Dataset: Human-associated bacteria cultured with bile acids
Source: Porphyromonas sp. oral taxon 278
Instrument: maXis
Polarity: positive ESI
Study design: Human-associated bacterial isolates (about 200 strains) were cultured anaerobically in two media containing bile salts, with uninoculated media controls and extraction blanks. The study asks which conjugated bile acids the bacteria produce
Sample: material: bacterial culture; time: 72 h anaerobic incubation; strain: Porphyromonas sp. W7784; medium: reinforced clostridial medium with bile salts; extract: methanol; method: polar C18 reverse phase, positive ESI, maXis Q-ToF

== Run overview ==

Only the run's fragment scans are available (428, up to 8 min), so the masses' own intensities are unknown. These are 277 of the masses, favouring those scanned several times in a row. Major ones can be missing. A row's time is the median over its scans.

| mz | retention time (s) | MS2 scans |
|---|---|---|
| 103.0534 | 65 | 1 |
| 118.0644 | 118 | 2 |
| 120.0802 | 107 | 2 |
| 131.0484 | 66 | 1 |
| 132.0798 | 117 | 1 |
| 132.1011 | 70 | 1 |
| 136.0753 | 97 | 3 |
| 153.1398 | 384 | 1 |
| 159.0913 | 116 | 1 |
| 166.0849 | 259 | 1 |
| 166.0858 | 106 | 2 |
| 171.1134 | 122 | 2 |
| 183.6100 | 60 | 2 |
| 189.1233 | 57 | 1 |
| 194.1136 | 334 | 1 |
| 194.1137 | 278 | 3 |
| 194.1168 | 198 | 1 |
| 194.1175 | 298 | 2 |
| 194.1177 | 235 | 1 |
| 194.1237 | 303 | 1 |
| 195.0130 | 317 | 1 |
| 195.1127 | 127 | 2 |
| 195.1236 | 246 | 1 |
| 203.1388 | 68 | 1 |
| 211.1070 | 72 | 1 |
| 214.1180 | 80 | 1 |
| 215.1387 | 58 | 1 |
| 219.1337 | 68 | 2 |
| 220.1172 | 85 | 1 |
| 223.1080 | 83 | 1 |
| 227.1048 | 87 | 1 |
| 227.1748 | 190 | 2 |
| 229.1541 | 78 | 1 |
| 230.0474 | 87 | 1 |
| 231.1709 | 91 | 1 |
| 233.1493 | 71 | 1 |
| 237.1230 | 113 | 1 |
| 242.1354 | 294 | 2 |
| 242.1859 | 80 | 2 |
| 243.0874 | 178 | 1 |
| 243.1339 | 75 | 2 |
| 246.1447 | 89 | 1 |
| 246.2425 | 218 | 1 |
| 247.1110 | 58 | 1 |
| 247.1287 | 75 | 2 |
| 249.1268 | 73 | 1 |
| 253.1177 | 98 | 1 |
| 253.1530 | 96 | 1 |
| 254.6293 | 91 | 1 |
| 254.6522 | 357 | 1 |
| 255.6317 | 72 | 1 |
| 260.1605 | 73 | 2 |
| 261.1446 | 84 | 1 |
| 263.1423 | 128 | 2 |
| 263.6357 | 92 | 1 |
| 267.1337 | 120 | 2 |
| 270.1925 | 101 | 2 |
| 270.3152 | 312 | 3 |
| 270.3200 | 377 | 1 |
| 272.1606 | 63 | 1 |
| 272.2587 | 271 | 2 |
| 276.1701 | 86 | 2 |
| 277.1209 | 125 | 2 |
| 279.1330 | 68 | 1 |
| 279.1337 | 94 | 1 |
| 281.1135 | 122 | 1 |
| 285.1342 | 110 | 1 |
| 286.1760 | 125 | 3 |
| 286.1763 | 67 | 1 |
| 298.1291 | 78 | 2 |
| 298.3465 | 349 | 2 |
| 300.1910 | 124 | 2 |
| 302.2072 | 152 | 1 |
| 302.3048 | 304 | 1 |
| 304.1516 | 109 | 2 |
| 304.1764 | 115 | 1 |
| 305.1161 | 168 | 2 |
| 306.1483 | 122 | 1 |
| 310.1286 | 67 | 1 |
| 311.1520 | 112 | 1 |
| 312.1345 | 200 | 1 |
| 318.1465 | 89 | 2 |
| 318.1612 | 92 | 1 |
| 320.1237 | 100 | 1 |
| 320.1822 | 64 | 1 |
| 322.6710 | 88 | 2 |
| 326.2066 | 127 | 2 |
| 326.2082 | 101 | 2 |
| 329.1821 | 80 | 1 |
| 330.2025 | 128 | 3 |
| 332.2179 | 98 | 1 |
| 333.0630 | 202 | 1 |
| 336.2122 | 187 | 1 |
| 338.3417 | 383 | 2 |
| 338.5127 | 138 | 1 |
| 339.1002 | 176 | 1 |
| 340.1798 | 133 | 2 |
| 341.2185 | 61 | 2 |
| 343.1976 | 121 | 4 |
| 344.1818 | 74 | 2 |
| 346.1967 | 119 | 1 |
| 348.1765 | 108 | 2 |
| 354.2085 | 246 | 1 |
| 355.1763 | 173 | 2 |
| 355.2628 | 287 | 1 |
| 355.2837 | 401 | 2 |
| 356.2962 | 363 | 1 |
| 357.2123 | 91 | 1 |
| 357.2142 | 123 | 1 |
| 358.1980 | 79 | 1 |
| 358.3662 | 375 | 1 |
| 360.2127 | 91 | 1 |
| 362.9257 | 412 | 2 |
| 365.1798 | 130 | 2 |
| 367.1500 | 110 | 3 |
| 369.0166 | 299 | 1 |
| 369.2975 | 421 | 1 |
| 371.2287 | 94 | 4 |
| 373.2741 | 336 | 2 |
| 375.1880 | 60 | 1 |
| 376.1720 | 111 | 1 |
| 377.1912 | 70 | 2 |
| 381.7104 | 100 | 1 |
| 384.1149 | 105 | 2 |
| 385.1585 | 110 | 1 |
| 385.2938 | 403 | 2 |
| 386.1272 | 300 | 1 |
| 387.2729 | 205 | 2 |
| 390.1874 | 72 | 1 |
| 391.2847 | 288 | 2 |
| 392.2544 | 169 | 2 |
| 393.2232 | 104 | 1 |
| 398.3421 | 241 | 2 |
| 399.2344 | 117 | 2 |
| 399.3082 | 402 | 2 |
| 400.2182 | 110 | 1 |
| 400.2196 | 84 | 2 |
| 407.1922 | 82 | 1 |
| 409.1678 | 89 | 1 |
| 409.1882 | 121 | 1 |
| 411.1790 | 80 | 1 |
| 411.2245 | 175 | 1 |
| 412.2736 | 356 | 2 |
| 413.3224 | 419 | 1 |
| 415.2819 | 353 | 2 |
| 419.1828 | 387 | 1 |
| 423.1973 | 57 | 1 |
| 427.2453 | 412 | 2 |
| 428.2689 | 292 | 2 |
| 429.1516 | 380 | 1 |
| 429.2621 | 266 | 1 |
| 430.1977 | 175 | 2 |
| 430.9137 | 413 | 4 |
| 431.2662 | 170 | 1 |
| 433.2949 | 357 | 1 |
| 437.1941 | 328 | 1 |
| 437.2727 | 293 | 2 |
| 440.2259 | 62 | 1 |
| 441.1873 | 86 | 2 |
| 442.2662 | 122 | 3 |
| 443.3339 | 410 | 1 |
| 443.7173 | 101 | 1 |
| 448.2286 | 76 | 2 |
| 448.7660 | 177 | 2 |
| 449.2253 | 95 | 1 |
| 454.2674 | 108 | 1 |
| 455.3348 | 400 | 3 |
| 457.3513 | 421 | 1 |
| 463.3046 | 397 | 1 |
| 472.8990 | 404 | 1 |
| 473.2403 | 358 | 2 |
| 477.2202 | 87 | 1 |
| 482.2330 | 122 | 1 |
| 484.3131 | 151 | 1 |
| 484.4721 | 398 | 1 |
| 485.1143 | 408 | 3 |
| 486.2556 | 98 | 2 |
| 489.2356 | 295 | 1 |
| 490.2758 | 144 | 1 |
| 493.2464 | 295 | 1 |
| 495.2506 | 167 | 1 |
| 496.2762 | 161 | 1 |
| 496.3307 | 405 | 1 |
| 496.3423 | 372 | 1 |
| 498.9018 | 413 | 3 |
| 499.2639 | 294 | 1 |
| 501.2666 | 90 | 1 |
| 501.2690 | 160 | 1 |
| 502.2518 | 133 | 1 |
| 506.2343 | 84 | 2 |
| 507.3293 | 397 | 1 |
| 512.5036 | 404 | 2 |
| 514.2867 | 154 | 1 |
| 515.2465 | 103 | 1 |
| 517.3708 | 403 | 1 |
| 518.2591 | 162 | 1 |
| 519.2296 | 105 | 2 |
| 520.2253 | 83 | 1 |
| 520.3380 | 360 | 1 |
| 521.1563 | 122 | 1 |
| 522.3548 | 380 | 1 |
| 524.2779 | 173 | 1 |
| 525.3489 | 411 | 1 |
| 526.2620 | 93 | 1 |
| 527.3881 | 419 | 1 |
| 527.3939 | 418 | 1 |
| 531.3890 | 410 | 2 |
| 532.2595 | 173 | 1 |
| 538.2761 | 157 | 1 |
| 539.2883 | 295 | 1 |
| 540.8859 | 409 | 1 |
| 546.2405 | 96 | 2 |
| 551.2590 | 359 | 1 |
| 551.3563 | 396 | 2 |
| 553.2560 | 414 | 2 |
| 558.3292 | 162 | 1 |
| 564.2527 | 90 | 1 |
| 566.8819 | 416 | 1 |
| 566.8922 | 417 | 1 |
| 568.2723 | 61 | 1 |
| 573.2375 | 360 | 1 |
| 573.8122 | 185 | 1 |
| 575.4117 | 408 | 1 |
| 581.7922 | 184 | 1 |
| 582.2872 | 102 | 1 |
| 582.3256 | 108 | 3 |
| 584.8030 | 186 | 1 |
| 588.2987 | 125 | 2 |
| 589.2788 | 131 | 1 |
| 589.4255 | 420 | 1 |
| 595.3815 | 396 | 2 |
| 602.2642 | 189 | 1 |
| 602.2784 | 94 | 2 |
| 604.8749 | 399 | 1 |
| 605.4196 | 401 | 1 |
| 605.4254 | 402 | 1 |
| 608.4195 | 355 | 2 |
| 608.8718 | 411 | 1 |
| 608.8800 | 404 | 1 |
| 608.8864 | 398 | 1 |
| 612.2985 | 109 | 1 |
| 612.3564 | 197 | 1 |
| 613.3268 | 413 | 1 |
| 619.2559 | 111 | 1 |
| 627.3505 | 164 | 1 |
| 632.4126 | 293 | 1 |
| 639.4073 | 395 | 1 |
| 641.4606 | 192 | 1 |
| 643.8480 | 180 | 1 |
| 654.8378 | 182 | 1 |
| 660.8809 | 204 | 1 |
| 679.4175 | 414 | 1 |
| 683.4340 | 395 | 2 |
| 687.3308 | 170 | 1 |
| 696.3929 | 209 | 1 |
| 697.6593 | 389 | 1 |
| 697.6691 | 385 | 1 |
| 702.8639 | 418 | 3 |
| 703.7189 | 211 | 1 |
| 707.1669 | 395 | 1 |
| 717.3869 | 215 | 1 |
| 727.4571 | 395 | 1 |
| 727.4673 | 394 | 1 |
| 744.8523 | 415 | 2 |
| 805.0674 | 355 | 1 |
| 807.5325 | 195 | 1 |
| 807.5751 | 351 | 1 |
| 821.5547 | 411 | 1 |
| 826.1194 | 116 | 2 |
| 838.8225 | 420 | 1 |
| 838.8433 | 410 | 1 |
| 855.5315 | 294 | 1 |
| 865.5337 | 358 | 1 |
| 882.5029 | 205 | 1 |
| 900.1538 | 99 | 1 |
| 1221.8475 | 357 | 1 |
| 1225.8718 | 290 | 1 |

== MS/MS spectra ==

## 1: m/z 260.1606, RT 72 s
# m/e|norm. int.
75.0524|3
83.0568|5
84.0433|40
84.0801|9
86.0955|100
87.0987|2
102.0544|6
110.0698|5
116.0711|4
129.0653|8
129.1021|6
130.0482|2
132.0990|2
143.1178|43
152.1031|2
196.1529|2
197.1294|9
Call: Likely formula C11H21N3O4 ([M+H]+, ion C11H22N3O4+).
Annotated peaks: 197.1294 = C10H17N2O2+ (loss of CH5NO2); 143.1178 = C7H15N2O+; 129.1021 = C6H13N2O+; 129.0653 = C5H9N2O2+; 102.0544 = C4H8NO2+; 86.0955 = C5H12N+; 84.0801 = C5H10N+
Candidates for C11H21N3O4 [M+H]+, with the chance of each: Gly-Ile-Ala, CCC(C)C(NC(=O)CN)C(=O)NC(C)C(=O)O 0.09; Gly-Ala-Ile, CCC(C)C(NC(=O)C(C)NC(=O)CN)C(=O)O 0.06; Ala-Gly-Ile, CCC(C)C(NC(=O)CNC(=O)C(C)N)C(=O)O 0.04; Gly-Leu-Ala, CC(C)CC(NC(=O)CN)C(=O)NC(C)C(=O)O 0.03; not listed 0.78

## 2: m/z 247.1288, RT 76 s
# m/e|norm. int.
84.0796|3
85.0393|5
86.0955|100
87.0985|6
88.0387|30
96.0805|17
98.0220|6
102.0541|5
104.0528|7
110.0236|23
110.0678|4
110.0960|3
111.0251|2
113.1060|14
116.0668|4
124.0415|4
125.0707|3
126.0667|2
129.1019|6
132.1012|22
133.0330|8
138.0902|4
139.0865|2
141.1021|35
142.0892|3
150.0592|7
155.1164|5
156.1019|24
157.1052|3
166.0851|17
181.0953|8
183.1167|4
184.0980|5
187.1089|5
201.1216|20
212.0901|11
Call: C10H18N2O5, [M+H]+: aspartylleucine or an isomer (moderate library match). CC(C)CC(NC(=O)C(N)CC(=O)O)C(=O)O. Class: Carboxylic acids and derivatives.
Annotated peaks: 156.1019 = C8H14NO2+ (loss of C2H5NO3); 141.1021 = C7H13N2O+; 132.1012 = C6H14NO2+; 129.1019 = C6H13N2O+; 110.0236 = C5H4NO2+; 88.0387 = C3H6NO2+; 86.0955 = C5H12N+; 85.0393 = C3H5N2O+

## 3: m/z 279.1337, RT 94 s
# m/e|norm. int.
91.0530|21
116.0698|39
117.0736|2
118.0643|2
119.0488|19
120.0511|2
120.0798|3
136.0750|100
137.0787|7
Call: [M+H]+ of tyrosyl-proline (C14H18N2O4); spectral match. C(N)(Cc1ccc(O)cc1)C(=O)N1CCCC1C(=O)O. Compound class: Organic acids and derivatives > Carboxylic acids and derivatives.
Annotated peaks: 136.0750 = C8H10NO+ tyrosine immonium; 120.0798 = C8H10N+ phenylalanine immonium; 119.0488 = C8H7O+; 116.0698 = C5H10NO2+ (*N1CCCC1C(=O)O)

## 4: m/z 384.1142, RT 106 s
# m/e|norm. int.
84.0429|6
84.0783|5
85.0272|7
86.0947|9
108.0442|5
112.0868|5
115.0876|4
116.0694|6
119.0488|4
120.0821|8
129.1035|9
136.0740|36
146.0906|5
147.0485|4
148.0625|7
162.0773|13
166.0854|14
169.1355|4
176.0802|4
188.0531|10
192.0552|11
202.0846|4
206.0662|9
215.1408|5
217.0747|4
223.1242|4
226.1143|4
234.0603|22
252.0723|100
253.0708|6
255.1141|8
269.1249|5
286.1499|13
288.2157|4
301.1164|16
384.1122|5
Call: [M+H]+ of C14H17N5O8, probably S-N6-succinyladenosine, O=C(O)CC(Nc1ncnc2c1ncn2C1OC(CO)C(O)C1O)C(=O)O.
Annotated peaks: 384.1122 = C14H18N5O8+ precursor; 269.1249 = C11H17N4O4+; 252.0723 = C9H10N5O4+ (*n1cnc2c(NC(CC(=O)O)C(=O)O)ncnc21); 234.0603 = C8H12NO7+; 188.0531 = C5H8N4O4+•; 166.0854 = C9H12NO2+; 162.0773 = C7H8N5+; 148.0625 = C6H6N5+; 136.0740 = C6H8N4+•; 119.0488 = C8H7O+; 112.0868 = C5H10N3+; 108.0442 = C6H6NO+
Candidates for C14H17N5O8 [M+H]+, with the chance of each: S-N6-succinyladenosine, O=C(O)CC(Nc1ncnc2c1ncn2C1OC(CO)C(O)C1O)C(=O)O 0.87; not listed 0.13

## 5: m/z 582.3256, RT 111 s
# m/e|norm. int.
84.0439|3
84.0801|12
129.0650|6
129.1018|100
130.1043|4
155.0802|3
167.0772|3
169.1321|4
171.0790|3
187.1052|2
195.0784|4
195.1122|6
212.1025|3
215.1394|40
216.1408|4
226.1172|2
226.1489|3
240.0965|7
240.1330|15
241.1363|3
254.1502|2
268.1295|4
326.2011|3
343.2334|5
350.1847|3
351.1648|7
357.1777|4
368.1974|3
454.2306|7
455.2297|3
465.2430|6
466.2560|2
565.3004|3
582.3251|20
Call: Likely formula C26H43N7O8 ([M+H]+, ion C26H44N7O8+). Class: Polypeptides.
Annotated peaks: 582.3251 = C26H44N7O8+ precursor; 465.2430 = C21H33N6O6+; 454.2306 = C20H32N5O7+; 343.2334 = C16H31N4O4+; 215.1394 = C10H19N2O3+; 195.1122 = C10H15N2O2+; 129.1018 = C6H13N2O+; 129.0650 = C5H9N2O2+; 84.0801 = C5H10N+

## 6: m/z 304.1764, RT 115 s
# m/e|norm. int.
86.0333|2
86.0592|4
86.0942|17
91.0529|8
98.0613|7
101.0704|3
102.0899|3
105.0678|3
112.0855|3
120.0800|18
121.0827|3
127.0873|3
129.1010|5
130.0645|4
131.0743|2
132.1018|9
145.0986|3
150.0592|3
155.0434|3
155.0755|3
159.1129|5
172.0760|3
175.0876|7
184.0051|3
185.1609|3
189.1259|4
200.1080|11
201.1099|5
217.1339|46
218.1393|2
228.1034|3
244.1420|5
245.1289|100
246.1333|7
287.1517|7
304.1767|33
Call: Likely N=C(N)NCCCC1NC(=O)C(Cc2ccccc2)NC1=O or a close isomer (C15H21N5O2, [M+H]+). Class: Carboxylic acids and derivatives.
Annotated peaks: 304.1767 = C15H22N5O2+ precursor; 287.1517 = C15H19N4O2+ (loss of NH3); 245.1289 = C14H17N2O2+ (loss of CH5N3); 217.1339 = C13H17N2O+ (loss of C2H5N3O); 200.1080 = C13H14NO+; 175.0876 = C10H11N2O+; 159.1129 = C7H15N2O2+; 132.1018 = C6H14NO2+; 130.0645 = C9H8N+; 120.0800 = C8H10N+

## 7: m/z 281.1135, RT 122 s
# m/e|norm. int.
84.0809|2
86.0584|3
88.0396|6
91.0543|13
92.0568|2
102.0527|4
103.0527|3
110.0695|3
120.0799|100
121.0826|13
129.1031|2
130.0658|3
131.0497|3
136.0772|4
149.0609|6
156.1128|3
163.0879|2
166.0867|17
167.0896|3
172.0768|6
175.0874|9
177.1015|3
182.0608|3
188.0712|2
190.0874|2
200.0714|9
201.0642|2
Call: [M+H]+ of C13H16N2O5. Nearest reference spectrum Asp-Phe, NC(CC(=O)O)C(O)=NC(Cc1ccccc1)C(=O)O; the fit is partial, so an isomer is as likely. Compound class: Organic acids and derivatives > Carboxylic acids and derivatives.
Annotated peaks: 200.0714 = C12H10NO2+; 190.0874 = C11H12NO2+ (loss of C2H5NO3); 182.0608 = C12H8NO+; 175.0874 = C10H11N2O+; 166.0867 = C9H12NO2+; 131.0497 = C9H7O+; 130.0658 = C9H8N+; 120.0799 = C8H10N+; 91.0543 = C7H7+; 88.0396 = C3H6NO2+

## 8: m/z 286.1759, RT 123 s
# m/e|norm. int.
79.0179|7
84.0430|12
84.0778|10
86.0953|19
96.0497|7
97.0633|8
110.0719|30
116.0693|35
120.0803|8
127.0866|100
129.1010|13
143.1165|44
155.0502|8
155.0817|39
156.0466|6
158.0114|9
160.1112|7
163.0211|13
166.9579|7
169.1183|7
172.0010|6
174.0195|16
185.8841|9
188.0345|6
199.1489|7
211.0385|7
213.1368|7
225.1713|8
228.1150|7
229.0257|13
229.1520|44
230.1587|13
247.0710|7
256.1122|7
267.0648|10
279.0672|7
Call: Likely formula C13H23N3O4 ([M+H]+, ion C13H24N3O4+).

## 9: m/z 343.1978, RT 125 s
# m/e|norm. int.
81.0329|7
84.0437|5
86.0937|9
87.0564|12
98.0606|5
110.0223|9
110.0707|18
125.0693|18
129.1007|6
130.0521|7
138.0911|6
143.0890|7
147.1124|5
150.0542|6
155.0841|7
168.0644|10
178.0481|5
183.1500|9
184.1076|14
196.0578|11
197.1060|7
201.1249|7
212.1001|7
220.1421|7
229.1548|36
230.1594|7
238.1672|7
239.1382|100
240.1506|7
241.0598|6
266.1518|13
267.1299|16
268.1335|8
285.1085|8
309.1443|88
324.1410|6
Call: Likely formula C15H26N4O5 ([M+H]+, ion C15H27N4O5+).
Annotated peaks: 239.1382 = C12H19N2O3+; 229.1548 = C11H21N2O3+; 184.1076 = C8H14N3O2+; 183.1500 = C10H19N2O+; 168.0644 = C6H8N4O2+•; 150.0542 = C8H8NO2+; 147.1124 = C6H15N2O2+; 138.0911 = C8H12NO+; 110.0707 = C5H8N3+; 98.0606 = C5H8NO+; 84.0437 = C4H6NO+; 81.0329 = C5H5O+

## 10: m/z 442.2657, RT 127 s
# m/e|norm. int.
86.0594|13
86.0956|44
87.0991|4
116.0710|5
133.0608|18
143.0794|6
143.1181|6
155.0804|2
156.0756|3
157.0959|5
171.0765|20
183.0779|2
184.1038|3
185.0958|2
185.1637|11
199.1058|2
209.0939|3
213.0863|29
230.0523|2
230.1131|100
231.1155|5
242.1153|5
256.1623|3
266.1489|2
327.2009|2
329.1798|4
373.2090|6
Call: Likely formula C20H35N5O6 ([M+H]+, ion C20H36N5O6+).
Annotated peaks: 373.2090 = C16H29N4O6+ (loss of C4H7N); 230.1131 = C9H16N3O4+; 213.0863 = C9H13N2O4+; 171.0765 = C7H11N2O3+; 143.1181 = C7H15N2O+; 133.0608 = C4H9N2O3+; 116.0710 = C5H10NO2+; 86.0956 = C5H12N+; 86.0594 = C4H8NO+
Candidates for C20H35N5O6 [M+H]+, with the chance of each: CC(C)CC(N)C(=O)NC(C(=O)N1CCCC1C(=O)NC(CC(N)=O)C(=O)O)C(C)C (in silico) 0.09; CCC(C)C(N)C(=O)NC(C(=O)N1CCCC1C(=O)NC(CC(N)=O)C(=O)O)C(C)C (in silico) 0.06; not listed 0.85

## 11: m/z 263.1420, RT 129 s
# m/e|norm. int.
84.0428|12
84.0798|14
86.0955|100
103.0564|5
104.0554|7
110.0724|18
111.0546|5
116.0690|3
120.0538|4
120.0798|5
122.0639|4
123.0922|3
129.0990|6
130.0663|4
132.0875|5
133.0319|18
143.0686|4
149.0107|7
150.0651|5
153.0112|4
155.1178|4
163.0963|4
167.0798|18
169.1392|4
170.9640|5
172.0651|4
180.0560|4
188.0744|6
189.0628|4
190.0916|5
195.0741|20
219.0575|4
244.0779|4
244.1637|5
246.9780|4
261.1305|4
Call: [M+H]+ of C11H22N2O3S; a weak lead is Leu-met, CSCCC(NC(=O)C(N)CC(C)C)C(=O)O or something close to it.
Annotated peaks: 188.0744 = C8H14NO2S+ (loss of C3H9NO); 133.0319 = C5H9O2S+; 111.0546 = C5H7N2O+; 86.0955 = C5H12N+

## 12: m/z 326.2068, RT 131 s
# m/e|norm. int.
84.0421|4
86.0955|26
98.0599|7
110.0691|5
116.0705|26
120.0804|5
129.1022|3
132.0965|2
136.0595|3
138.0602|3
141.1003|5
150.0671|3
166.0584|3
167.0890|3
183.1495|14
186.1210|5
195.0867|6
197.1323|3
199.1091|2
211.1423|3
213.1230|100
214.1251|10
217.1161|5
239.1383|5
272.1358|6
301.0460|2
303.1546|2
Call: [M+H]+ of C16H27N3O4; a weak lead is Ile-Pro-Pro, CCC(C)C(N)C(=O)N1CCCC1C(=O)N1CCCC1C(=O)O or something close to it. Class: Polypeptides.
Annotated peaks: 239.1383 = C12H19N2O3+ (loss of C4H9NO); 213.1230 = C10H17N2O3+; 183.1495 = C10H19N2O+; 120.0804 = C8H10N+; 116.0705 = C5H10NO2+; 98.0599 = C5H8NO+; 86.0955 = C5H12N+

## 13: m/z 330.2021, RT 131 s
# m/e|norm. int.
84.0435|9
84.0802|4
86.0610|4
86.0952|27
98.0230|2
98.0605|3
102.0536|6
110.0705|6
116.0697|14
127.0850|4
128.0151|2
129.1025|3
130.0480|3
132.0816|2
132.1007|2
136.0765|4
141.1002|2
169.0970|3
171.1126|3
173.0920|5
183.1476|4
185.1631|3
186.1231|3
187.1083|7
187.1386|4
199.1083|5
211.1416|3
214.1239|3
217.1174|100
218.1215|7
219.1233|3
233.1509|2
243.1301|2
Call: Likely formula C15H27N3O5 ([M+H]+, ion C15H28N3O5+).
Annotated peaks: 217.1174 = C9H17N2O4+; 199.1083 = C9H15N2O3+; 187.1083 = C8H15N2O3+; 173.0920 = C7H13N2O3+; 136.0765 = C8H10NO+; 116.0697 = C5H10NO2+; 110.0705 = C5H8N3+; 84.0802 = C5H10N+; 84.0435 = C4H6NO+

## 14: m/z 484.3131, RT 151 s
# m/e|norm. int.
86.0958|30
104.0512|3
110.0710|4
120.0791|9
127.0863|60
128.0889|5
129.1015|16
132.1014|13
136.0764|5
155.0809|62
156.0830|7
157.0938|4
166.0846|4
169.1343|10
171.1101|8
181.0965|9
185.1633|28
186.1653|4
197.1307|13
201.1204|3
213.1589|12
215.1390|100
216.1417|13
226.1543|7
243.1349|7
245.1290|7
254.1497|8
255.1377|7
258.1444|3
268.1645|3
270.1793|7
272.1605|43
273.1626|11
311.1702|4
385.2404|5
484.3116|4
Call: [M+H]+ of C23H41N5O6; a weak lead is CC(C)CC(NC(=O)C(N)C(C)C)C(=O)NCC(=O)N1CCCC1C(=O)NC(C(=O)O)C(C)C or something close to it. Class: Polypeptides.
Annotated peaks: 484.3116 = C23H42N5O6+ precursor; 311.1702 = C14H23N4O4+; 272.1605 = C12H22N3O4+; 255.1377 = C17H19O2+; 254.1497 = C12H20N3O3+; 245.1290 = C14H17N2O2+; 243.1349 = C11H19N2O4+; 226.1543 = C11H20N3O2+; 215.1390 = C10H19N2O3+; 213.1589 = C11H21N2O2+; 181.0965 = C9H13N2O2+; 169.1343 = C9H17N2O+; 155.0809 = C7H11N2O2+; 136.0764 = C8H10NO+; 132.1014 = C6H14NO2+; 129.1015 = C6H13N2O+; 127.0863 = C6H11N2O+; 86.0958 = C5H12N+
Candidates for C23H41N5O6 [M+H]+, with the chance of each: CC(C)CC(NC(=O)C(N)C(C)C)C(=O)NCC(=O)N1CCCC1C(=O)NC(C(=O)O)C(C)C 0.19; CCC(C)C(NC(=O)C(N)C(C)C)C(=O)NCC(=O)N1CCCC1C(=O)NC(C(=O)O)C(C)C (in silico) 0.04; CCC(C)C(N)C(=O)NC(C(=O)NCC(=O)N1CCCC1C(=O)NC(C(=O)O)C(C)C)C(C)C (in silico) 0.03; not listed 0.74

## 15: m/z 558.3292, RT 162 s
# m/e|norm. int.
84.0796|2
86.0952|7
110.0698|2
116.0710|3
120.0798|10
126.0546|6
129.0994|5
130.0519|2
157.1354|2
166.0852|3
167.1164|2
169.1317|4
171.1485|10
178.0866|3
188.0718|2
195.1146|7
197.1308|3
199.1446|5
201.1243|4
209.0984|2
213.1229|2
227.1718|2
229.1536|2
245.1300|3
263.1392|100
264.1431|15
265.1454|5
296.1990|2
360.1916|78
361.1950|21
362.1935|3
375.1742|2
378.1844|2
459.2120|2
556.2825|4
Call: Likely CC(C)C(N)C(=O)NC(C(=O)N1CCCC1C(=O)N1CCCC1C(=O)NC(Cc1ccccc1)C(=O)O)C(C)C or a close isomer (C29H43N5O6, [M+H]+).
Annotated peaks: 360.1916 = C19H26N3O4+; 263.1392 = C14H19N2O3+; 199.1446 = C10H19N2O2+; 171.1485 = C9H19N2O+; 126.0546 = C6H8NO2+; 120.0798 = C8H10N+

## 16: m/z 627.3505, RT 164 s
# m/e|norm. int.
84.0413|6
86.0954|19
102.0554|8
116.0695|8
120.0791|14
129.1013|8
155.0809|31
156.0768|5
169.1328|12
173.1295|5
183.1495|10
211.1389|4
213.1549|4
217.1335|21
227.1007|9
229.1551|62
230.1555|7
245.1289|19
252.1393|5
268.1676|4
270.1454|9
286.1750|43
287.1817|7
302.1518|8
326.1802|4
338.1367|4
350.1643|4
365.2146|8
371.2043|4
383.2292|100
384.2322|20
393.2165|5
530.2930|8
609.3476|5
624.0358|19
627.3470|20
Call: [M+H]+ of C32H46N6O7; a weak lead is Isoleucine, L-prolyl-phenylalanyl-prolylglycyl-prolyl-, CCC(C)C(NC(=O)C1CCCN1C(=O)CNC(=O)C1CCCN1C(=O)C(Cc1ccccc1)NC(=O)C1CCCN1)C(=O)O or something close to it.
Annotated peaks: 627.3470 = C32H47N6O7+ precursor; 393.2165 = C24H29N2O3+; 383.2292 = C18H31N4O5+; 365.2146 = C13H29N6O6+; 287.1817 = C11H23N6O3+; 286.1750 = C13H24N3O4+; 270.1454 = C12H20N3O4+; 252.1393 = C17H18NO+; 245.1289 = C14H17N2O2+; 229.1551 = C11H21N2O3+; 217.1335 = C13H17N2O+; 183.1495 = C10H19N2O+; 169.1328 = C9H17N2O+; 156.0768 = C6H10N3O2+; 155.0809 = C7H11N2O2+; 129.1013 = C6H13N2O+; 102.0554 = C4H8NO2+

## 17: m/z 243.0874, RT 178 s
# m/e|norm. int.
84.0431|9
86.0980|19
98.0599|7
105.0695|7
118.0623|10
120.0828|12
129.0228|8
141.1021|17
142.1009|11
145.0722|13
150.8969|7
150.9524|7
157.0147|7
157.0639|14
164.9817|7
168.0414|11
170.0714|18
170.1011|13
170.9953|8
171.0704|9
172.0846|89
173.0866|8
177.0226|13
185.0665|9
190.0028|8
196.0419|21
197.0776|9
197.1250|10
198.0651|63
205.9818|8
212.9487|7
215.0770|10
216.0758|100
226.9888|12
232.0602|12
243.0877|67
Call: [M+H]+ of C12H10N4O2; best candidate, uncertain: lumichrome, Cc1cc2nc3[nH]c(=O)[nH]c(=O)c3nc2cc1C.

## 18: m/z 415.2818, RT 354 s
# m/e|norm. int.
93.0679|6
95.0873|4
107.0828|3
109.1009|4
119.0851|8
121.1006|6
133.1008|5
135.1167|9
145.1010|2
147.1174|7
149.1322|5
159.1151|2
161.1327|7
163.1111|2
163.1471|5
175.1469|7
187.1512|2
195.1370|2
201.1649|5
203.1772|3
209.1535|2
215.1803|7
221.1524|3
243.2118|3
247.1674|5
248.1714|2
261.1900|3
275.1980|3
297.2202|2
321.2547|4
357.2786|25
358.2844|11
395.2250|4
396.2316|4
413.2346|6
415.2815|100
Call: Level 3: C24H40O4 | [M+Na]+ | Deoxycholic acid or isomer | CC(CCC(=O)O)C1CCC2C3CCC4CC(O)CCC4(C)C3CC(O)C12C The spectrum does not separate it from CC(CCC(=O)O)C1CCC2C3CCC4C(O)C(O)CCC4(C)C3CCC12C.
Annotated peaks: 415.2815 = C24H40NaO4+ precursor; 357.2786 = C24H37O2+; 275.1980 = C16H28NaO2+; 247.1674 = C14H24NaO2+; 243.2118 = C18H27+; 215.1803 = C16H23+; 209.1535 = C13H21O2+; 201.1649 = C15H21+; 195.1370 = C12H19O2+; 163.1471 = C12H19+; 161.1327 = C12H17+; 149.1322 = C11H17+; 147.1174 = C11H15+; 145.1010 = C11H13+; 135.1167 = C10H15+; 133.1008 = C10H13+; 121.1006 = C9H13+; 119.0851 = C9H11+; 109.1009 = C8H13+

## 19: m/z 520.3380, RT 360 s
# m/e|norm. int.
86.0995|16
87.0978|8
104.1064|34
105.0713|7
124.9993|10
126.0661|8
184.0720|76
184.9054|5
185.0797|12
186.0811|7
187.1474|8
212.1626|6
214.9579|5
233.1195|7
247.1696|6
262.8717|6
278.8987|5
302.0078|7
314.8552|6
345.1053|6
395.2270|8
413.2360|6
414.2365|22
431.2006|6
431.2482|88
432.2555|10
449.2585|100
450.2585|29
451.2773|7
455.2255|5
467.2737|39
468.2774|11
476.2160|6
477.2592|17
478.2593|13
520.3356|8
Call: Level 3: LPC 18:2 | C26H50NO7P | [M+H]+.
Annotated peaks: 520.3356 = C26H51NO7P+ precursor; 247.1696 = C16H23O2+; 187.1474 = C14H19+; 185.0797 = C9H13O4+; 124.9993 = C2H6O4P+; 104.1064 = C5H14NO+

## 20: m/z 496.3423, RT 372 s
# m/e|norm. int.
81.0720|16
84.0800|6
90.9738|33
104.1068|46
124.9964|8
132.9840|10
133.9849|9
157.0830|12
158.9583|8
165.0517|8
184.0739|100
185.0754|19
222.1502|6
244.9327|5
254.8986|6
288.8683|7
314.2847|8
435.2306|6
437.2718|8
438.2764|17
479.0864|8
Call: Level 3: LPC 16:0 | C24H50NO7P | [M+H]+.
Annotated peaks: 314.2847 = C22H36N+; 184.0739 = C5H15NO4P+; 104.1068 = C5H14NO+; 84.0800 = C5H10N+

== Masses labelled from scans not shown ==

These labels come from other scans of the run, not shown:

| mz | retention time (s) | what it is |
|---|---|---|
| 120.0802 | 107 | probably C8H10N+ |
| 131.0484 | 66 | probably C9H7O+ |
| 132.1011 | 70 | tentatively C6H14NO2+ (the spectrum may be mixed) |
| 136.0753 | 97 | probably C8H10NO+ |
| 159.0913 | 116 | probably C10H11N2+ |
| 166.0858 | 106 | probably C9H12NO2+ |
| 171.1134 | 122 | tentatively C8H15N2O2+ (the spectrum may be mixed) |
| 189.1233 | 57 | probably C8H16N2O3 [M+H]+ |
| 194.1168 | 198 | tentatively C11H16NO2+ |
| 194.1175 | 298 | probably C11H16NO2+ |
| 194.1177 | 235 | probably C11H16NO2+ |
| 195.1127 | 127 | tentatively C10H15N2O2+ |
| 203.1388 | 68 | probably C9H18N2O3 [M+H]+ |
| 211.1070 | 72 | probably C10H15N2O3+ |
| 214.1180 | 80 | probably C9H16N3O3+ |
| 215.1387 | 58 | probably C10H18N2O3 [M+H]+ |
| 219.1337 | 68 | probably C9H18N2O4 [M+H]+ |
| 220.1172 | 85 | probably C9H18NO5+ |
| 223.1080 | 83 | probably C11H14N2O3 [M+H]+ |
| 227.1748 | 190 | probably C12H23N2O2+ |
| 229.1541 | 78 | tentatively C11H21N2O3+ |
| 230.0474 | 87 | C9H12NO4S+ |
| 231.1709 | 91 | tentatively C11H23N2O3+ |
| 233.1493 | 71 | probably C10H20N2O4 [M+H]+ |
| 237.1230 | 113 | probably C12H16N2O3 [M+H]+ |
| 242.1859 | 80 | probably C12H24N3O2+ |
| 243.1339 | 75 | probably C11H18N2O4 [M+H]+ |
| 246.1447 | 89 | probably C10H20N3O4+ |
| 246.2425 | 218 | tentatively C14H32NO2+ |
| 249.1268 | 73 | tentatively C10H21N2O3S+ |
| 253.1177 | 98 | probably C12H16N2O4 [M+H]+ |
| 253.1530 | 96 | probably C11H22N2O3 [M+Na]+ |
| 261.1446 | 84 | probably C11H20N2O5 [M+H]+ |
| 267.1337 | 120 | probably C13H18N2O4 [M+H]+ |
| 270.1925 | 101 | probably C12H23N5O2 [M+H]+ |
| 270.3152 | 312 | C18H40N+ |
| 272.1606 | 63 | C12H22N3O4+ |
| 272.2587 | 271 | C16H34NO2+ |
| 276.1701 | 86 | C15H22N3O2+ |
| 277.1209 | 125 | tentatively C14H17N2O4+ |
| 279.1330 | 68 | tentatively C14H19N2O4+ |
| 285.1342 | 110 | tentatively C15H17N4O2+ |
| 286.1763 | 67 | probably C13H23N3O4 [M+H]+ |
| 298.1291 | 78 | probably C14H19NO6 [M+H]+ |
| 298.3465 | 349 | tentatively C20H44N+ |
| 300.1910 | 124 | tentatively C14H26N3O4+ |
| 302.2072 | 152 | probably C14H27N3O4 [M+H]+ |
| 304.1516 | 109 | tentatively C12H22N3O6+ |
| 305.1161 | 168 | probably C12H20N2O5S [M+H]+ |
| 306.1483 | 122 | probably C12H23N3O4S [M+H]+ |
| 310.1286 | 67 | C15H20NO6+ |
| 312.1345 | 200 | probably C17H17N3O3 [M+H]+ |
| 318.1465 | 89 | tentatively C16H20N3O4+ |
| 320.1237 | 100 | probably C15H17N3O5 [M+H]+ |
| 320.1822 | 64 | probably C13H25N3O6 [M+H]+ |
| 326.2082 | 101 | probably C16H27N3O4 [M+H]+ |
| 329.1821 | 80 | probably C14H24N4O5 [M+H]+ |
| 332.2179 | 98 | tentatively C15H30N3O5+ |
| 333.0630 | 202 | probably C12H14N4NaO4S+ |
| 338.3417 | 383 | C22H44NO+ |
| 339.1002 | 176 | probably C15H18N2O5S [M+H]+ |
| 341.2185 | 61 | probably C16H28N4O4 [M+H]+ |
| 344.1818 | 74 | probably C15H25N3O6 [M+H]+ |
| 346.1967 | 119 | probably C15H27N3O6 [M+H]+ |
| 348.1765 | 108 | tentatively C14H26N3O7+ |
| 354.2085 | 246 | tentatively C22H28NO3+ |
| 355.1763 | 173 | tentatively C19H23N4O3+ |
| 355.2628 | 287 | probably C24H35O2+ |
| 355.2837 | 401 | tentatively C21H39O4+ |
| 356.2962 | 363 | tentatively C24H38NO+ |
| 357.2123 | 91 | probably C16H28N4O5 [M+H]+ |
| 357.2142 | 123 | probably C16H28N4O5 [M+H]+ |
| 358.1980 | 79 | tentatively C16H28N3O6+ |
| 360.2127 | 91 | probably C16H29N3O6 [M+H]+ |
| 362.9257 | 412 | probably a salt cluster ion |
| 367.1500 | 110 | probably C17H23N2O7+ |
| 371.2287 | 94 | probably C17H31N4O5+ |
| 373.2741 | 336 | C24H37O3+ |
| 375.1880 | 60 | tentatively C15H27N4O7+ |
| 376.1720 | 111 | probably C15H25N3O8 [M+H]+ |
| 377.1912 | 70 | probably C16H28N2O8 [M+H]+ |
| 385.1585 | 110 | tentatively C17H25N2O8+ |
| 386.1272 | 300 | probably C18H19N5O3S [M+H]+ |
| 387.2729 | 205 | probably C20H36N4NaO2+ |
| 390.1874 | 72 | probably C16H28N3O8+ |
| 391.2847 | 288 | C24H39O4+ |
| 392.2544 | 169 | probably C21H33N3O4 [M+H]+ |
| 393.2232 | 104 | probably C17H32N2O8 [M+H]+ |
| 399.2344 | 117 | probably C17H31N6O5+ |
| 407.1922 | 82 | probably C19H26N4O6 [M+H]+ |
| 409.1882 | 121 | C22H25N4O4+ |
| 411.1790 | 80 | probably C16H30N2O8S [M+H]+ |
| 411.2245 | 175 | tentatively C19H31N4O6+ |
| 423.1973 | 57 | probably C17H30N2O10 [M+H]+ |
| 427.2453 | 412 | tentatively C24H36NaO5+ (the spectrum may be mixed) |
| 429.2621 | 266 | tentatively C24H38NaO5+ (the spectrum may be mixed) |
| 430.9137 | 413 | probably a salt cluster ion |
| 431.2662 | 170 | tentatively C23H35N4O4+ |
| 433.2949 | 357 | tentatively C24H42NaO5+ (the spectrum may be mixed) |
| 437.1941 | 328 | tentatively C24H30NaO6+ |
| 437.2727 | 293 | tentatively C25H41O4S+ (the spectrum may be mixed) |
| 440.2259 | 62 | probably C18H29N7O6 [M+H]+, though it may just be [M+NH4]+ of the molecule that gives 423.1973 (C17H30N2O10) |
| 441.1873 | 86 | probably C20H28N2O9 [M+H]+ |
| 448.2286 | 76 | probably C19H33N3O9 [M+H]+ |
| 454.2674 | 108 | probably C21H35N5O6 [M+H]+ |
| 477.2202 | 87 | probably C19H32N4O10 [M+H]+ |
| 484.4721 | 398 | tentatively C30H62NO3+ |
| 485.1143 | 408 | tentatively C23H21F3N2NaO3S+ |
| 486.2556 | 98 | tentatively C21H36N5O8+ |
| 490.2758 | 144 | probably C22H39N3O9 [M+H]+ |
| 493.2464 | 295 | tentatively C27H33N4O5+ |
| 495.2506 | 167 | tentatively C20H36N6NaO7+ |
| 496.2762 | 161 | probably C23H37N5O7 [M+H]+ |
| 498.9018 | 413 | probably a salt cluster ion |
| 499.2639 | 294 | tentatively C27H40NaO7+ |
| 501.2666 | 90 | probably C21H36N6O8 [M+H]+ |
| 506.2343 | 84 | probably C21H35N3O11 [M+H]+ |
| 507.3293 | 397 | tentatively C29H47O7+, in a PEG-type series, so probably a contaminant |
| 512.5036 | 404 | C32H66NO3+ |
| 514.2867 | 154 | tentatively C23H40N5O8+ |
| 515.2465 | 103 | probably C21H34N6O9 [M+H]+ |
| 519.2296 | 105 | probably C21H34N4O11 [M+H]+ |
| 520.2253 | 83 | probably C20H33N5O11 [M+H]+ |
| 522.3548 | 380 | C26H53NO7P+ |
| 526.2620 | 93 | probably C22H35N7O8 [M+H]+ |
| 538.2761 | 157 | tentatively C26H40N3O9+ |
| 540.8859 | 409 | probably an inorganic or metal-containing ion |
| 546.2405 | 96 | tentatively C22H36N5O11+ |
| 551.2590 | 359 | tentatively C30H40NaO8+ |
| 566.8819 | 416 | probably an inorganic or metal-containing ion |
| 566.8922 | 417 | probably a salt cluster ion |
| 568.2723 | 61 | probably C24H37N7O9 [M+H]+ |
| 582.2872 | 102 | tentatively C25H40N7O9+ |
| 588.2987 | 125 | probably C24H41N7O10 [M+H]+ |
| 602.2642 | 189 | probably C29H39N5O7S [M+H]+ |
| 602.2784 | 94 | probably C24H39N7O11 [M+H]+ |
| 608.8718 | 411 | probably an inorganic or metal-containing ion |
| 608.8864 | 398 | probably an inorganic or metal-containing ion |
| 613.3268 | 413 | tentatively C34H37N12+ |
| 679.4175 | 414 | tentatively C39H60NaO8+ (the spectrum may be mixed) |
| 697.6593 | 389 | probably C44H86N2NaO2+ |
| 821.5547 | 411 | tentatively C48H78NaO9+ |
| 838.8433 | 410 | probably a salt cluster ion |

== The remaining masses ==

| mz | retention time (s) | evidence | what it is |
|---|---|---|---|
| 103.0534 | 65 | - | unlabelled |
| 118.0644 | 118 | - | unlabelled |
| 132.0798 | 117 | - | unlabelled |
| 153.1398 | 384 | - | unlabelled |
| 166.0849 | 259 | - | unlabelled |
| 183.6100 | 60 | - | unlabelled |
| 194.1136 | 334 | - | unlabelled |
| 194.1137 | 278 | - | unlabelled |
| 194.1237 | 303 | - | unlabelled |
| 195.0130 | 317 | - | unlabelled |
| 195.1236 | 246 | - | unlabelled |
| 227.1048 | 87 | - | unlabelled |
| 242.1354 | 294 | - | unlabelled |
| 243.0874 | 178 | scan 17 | tentatively lumichrome, C12H10N4O2 [M+H]+ |
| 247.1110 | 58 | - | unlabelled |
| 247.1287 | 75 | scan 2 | tentatively aspartylleucine or an isomer, C10H18N2O5 [M+H]+ |
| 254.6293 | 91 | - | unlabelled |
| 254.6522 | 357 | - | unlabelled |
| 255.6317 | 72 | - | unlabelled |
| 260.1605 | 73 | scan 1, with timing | probably [M+NH4]+ of the molecule that gives 243.1339 (C11H18N2O4) |
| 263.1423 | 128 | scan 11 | tentatively Leu-met or an isomer, C11H22N2O3S [M+H]+ |
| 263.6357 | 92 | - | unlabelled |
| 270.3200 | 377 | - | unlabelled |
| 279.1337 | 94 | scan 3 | putatively tyrosyl-proline, C14H18N2O4 [M+H]+ |
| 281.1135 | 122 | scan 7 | tentatively Asp-Phe or an isomer, C13H16N2O5 [M+H]+ |
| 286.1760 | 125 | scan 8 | probably C13H23N3O4 [M+H]+ |
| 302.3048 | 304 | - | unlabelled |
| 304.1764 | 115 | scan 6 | likely N=C(N)NCCCC1NC(=O)C(Cc2ccccc2)NC1=O or an isomer, C15H21N5O2 [M+H]+ |
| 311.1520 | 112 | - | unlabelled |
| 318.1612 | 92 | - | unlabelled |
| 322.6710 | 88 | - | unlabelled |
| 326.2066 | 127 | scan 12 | tentatively Ile-Pro-Pro or an isomer, C16H27N3O4 [M+H]+ |
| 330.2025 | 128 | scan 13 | probably C15H27N3O5 [M+H]+ |
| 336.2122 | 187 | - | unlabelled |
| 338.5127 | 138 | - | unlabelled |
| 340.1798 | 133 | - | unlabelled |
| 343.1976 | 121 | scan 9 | probably C15H26N4O5 [M+H]+ |
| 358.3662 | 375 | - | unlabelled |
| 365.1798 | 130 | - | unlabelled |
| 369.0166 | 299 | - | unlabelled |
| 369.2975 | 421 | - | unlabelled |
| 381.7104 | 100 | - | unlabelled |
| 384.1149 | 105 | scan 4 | likely S-N6-succinyladenosine, C14H17N5O8 [M+H]+ |
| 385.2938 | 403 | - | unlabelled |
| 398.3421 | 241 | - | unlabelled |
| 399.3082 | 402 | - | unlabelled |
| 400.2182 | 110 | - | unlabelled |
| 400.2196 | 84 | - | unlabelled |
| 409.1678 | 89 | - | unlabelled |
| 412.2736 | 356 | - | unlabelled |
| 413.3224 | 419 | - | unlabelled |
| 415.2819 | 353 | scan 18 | tentatively Deoxycholic acid or an isomer, C24H40O4 [M+Na]+ |
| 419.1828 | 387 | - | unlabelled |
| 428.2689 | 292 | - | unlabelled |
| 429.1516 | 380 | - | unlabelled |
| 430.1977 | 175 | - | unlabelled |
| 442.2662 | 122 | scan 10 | probably C20H35N5O6 [M+H]+ |
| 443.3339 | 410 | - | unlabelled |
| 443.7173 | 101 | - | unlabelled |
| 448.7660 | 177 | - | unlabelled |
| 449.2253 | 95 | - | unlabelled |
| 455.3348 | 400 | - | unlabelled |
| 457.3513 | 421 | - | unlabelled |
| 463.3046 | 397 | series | probably an ethoxylated polymer, in a series with steps of C2H4O |
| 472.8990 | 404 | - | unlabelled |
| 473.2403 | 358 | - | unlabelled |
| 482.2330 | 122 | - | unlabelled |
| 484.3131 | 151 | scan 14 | tentatively CC(C)CC(NC(=O)C(N)C(C)C)C(=O)NCC(=O)N1CCCC1C(=O)NC(C(=O)O)C(C)C or an isomer, C23H41N5O6 [M+H]+ |
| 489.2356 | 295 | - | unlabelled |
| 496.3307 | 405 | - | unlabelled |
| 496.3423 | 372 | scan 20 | LPC 16:0, C24H50NO7P [M+H]+ |
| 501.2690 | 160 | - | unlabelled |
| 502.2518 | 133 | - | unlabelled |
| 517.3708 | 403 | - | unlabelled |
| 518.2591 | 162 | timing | probably [M+Na]+ of the molecule that gives 496.2762 (C23H37N5O7) |
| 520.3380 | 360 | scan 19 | LPC 18:2, C26H50NO7P [M+H]+ |
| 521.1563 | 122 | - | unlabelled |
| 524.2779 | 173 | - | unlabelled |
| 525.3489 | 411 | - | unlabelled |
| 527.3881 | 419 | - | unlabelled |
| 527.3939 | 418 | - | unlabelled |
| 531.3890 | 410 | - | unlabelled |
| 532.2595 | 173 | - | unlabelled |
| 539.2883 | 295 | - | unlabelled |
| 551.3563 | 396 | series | probably an ethoxylated polymer, in a series with steps of C2H4O |
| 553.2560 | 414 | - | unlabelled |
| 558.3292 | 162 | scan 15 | likely CC(C)C(N)C(=O)NC(C(=O)N1CCCC1C(=O)N1CCCC1C(=O)NC(Cc1ccccc1)C(=O)O)C(C)C or an isomer, C29H43N5O6 [M+H]+ |
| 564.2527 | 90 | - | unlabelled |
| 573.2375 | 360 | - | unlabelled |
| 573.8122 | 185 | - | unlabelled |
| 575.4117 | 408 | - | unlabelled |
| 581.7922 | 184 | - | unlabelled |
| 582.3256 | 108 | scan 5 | probably C26H43N7O8 [M+H]+ |
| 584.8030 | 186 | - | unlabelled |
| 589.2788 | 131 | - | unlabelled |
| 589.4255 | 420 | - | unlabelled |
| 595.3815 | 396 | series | probably an ethoxylated polymer, in a series with steps of C2H4O |
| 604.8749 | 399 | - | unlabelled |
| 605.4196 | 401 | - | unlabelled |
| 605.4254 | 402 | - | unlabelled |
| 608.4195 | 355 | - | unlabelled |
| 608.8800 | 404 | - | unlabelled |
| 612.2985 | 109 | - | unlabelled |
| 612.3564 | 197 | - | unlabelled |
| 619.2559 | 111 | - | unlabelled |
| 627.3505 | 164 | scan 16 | tentatively Isoleucine, L-prolyl-phenylalanyl-prolylglycyl-prolyl- or an isomer, C32H46N6O7 [M+H]+ |
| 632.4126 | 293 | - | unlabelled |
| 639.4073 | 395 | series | probably an ethoxylated polymer, in a series with steps of C2H4O |
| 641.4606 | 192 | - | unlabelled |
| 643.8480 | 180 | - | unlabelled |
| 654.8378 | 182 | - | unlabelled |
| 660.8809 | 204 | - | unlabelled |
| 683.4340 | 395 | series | probably an ethoxylated polymer, in a series with steps of C2H4O |
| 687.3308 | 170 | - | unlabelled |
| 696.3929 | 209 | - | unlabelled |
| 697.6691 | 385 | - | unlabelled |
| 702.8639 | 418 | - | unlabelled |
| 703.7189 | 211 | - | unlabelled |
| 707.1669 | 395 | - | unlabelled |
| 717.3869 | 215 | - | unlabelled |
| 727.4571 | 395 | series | probably an ethoxylated polymer, in a series with steps of C2H4O |
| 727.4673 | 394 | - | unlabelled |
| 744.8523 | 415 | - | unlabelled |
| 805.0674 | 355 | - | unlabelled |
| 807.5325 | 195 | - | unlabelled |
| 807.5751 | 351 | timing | probably [2M+Na]+ of the molecule that gives 415.2819 (tentatively Deoxycholic acid or an isomer) |
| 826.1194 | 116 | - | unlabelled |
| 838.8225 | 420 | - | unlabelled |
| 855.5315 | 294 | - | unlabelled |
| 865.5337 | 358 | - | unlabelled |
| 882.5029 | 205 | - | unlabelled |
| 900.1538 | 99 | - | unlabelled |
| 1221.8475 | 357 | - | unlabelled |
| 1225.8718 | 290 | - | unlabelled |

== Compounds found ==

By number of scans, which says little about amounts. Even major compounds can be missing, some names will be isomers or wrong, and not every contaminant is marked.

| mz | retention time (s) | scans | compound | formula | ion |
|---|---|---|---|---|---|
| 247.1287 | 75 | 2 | tentatively aspartylleucine or an isomer | C10H18N2O5 | [M+H]+ |
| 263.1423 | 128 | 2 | tentatively Leu-met or an isomer | C11H22N2O3S | [M+H]+ |
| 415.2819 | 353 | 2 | tentatively Deoxycholic acid or an isomer | C24H40O4 | [M+Na]+ |
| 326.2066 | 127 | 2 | tentatively Ile-Pro-Pro or an isomer | C16H27N3O4 | [M+H]+ |
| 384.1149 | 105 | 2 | likely S-N6-succinyladenosine | C14H17N5O8 | [M+H]+ |
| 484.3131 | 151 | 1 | tentatively CC(C)CC(NC(=O)C(N)C(C)C)C(=O)NCC(=O)N1CCCC1C(=O)NC(C(=O)O)C(C)C or an isomer | C23H41N5O6 | [M+H]+ |
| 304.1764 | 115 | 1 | likely N=C(N)NCCCC1NC(=O)C(Cc2ccccc2)NC1=O or an isomer | C15H21N5O2 | [M+H]+ |
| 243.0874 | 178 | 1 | tentatively lumichrome | C12H10N4O2 | [M+H]+ |
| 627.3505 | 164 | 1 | tentatively Isoleucine, L-prolyl-phenylalanyl-prolylglycyl-prolyl- or an isomer | C32H46N6O7 | [M+H]+ |
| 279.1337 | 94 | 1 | putatively tyrosyl-proline | C14H18N2O4 | [M+H]+ |
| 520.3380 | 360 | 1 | LPC 18:2 | C26H50NO7P | [M+H]+ |
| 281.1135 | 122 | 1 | tentatively Asp-Phe or an isomer | C13H16N2O5 | [M+H]+ |
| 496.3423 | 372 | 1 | LPC 16:0 | C24H50NO7P | [M+H]+ |
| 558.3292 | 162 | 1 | likely CC(C)C(N)C(=O)NC(C(=O)N1CCCC1C(=O)N1CCCC1C(=O)NC(Cc1ccccc1)C(=O)O)C(C)C or an isomer | C29H43N5O6 | [M+H]+ |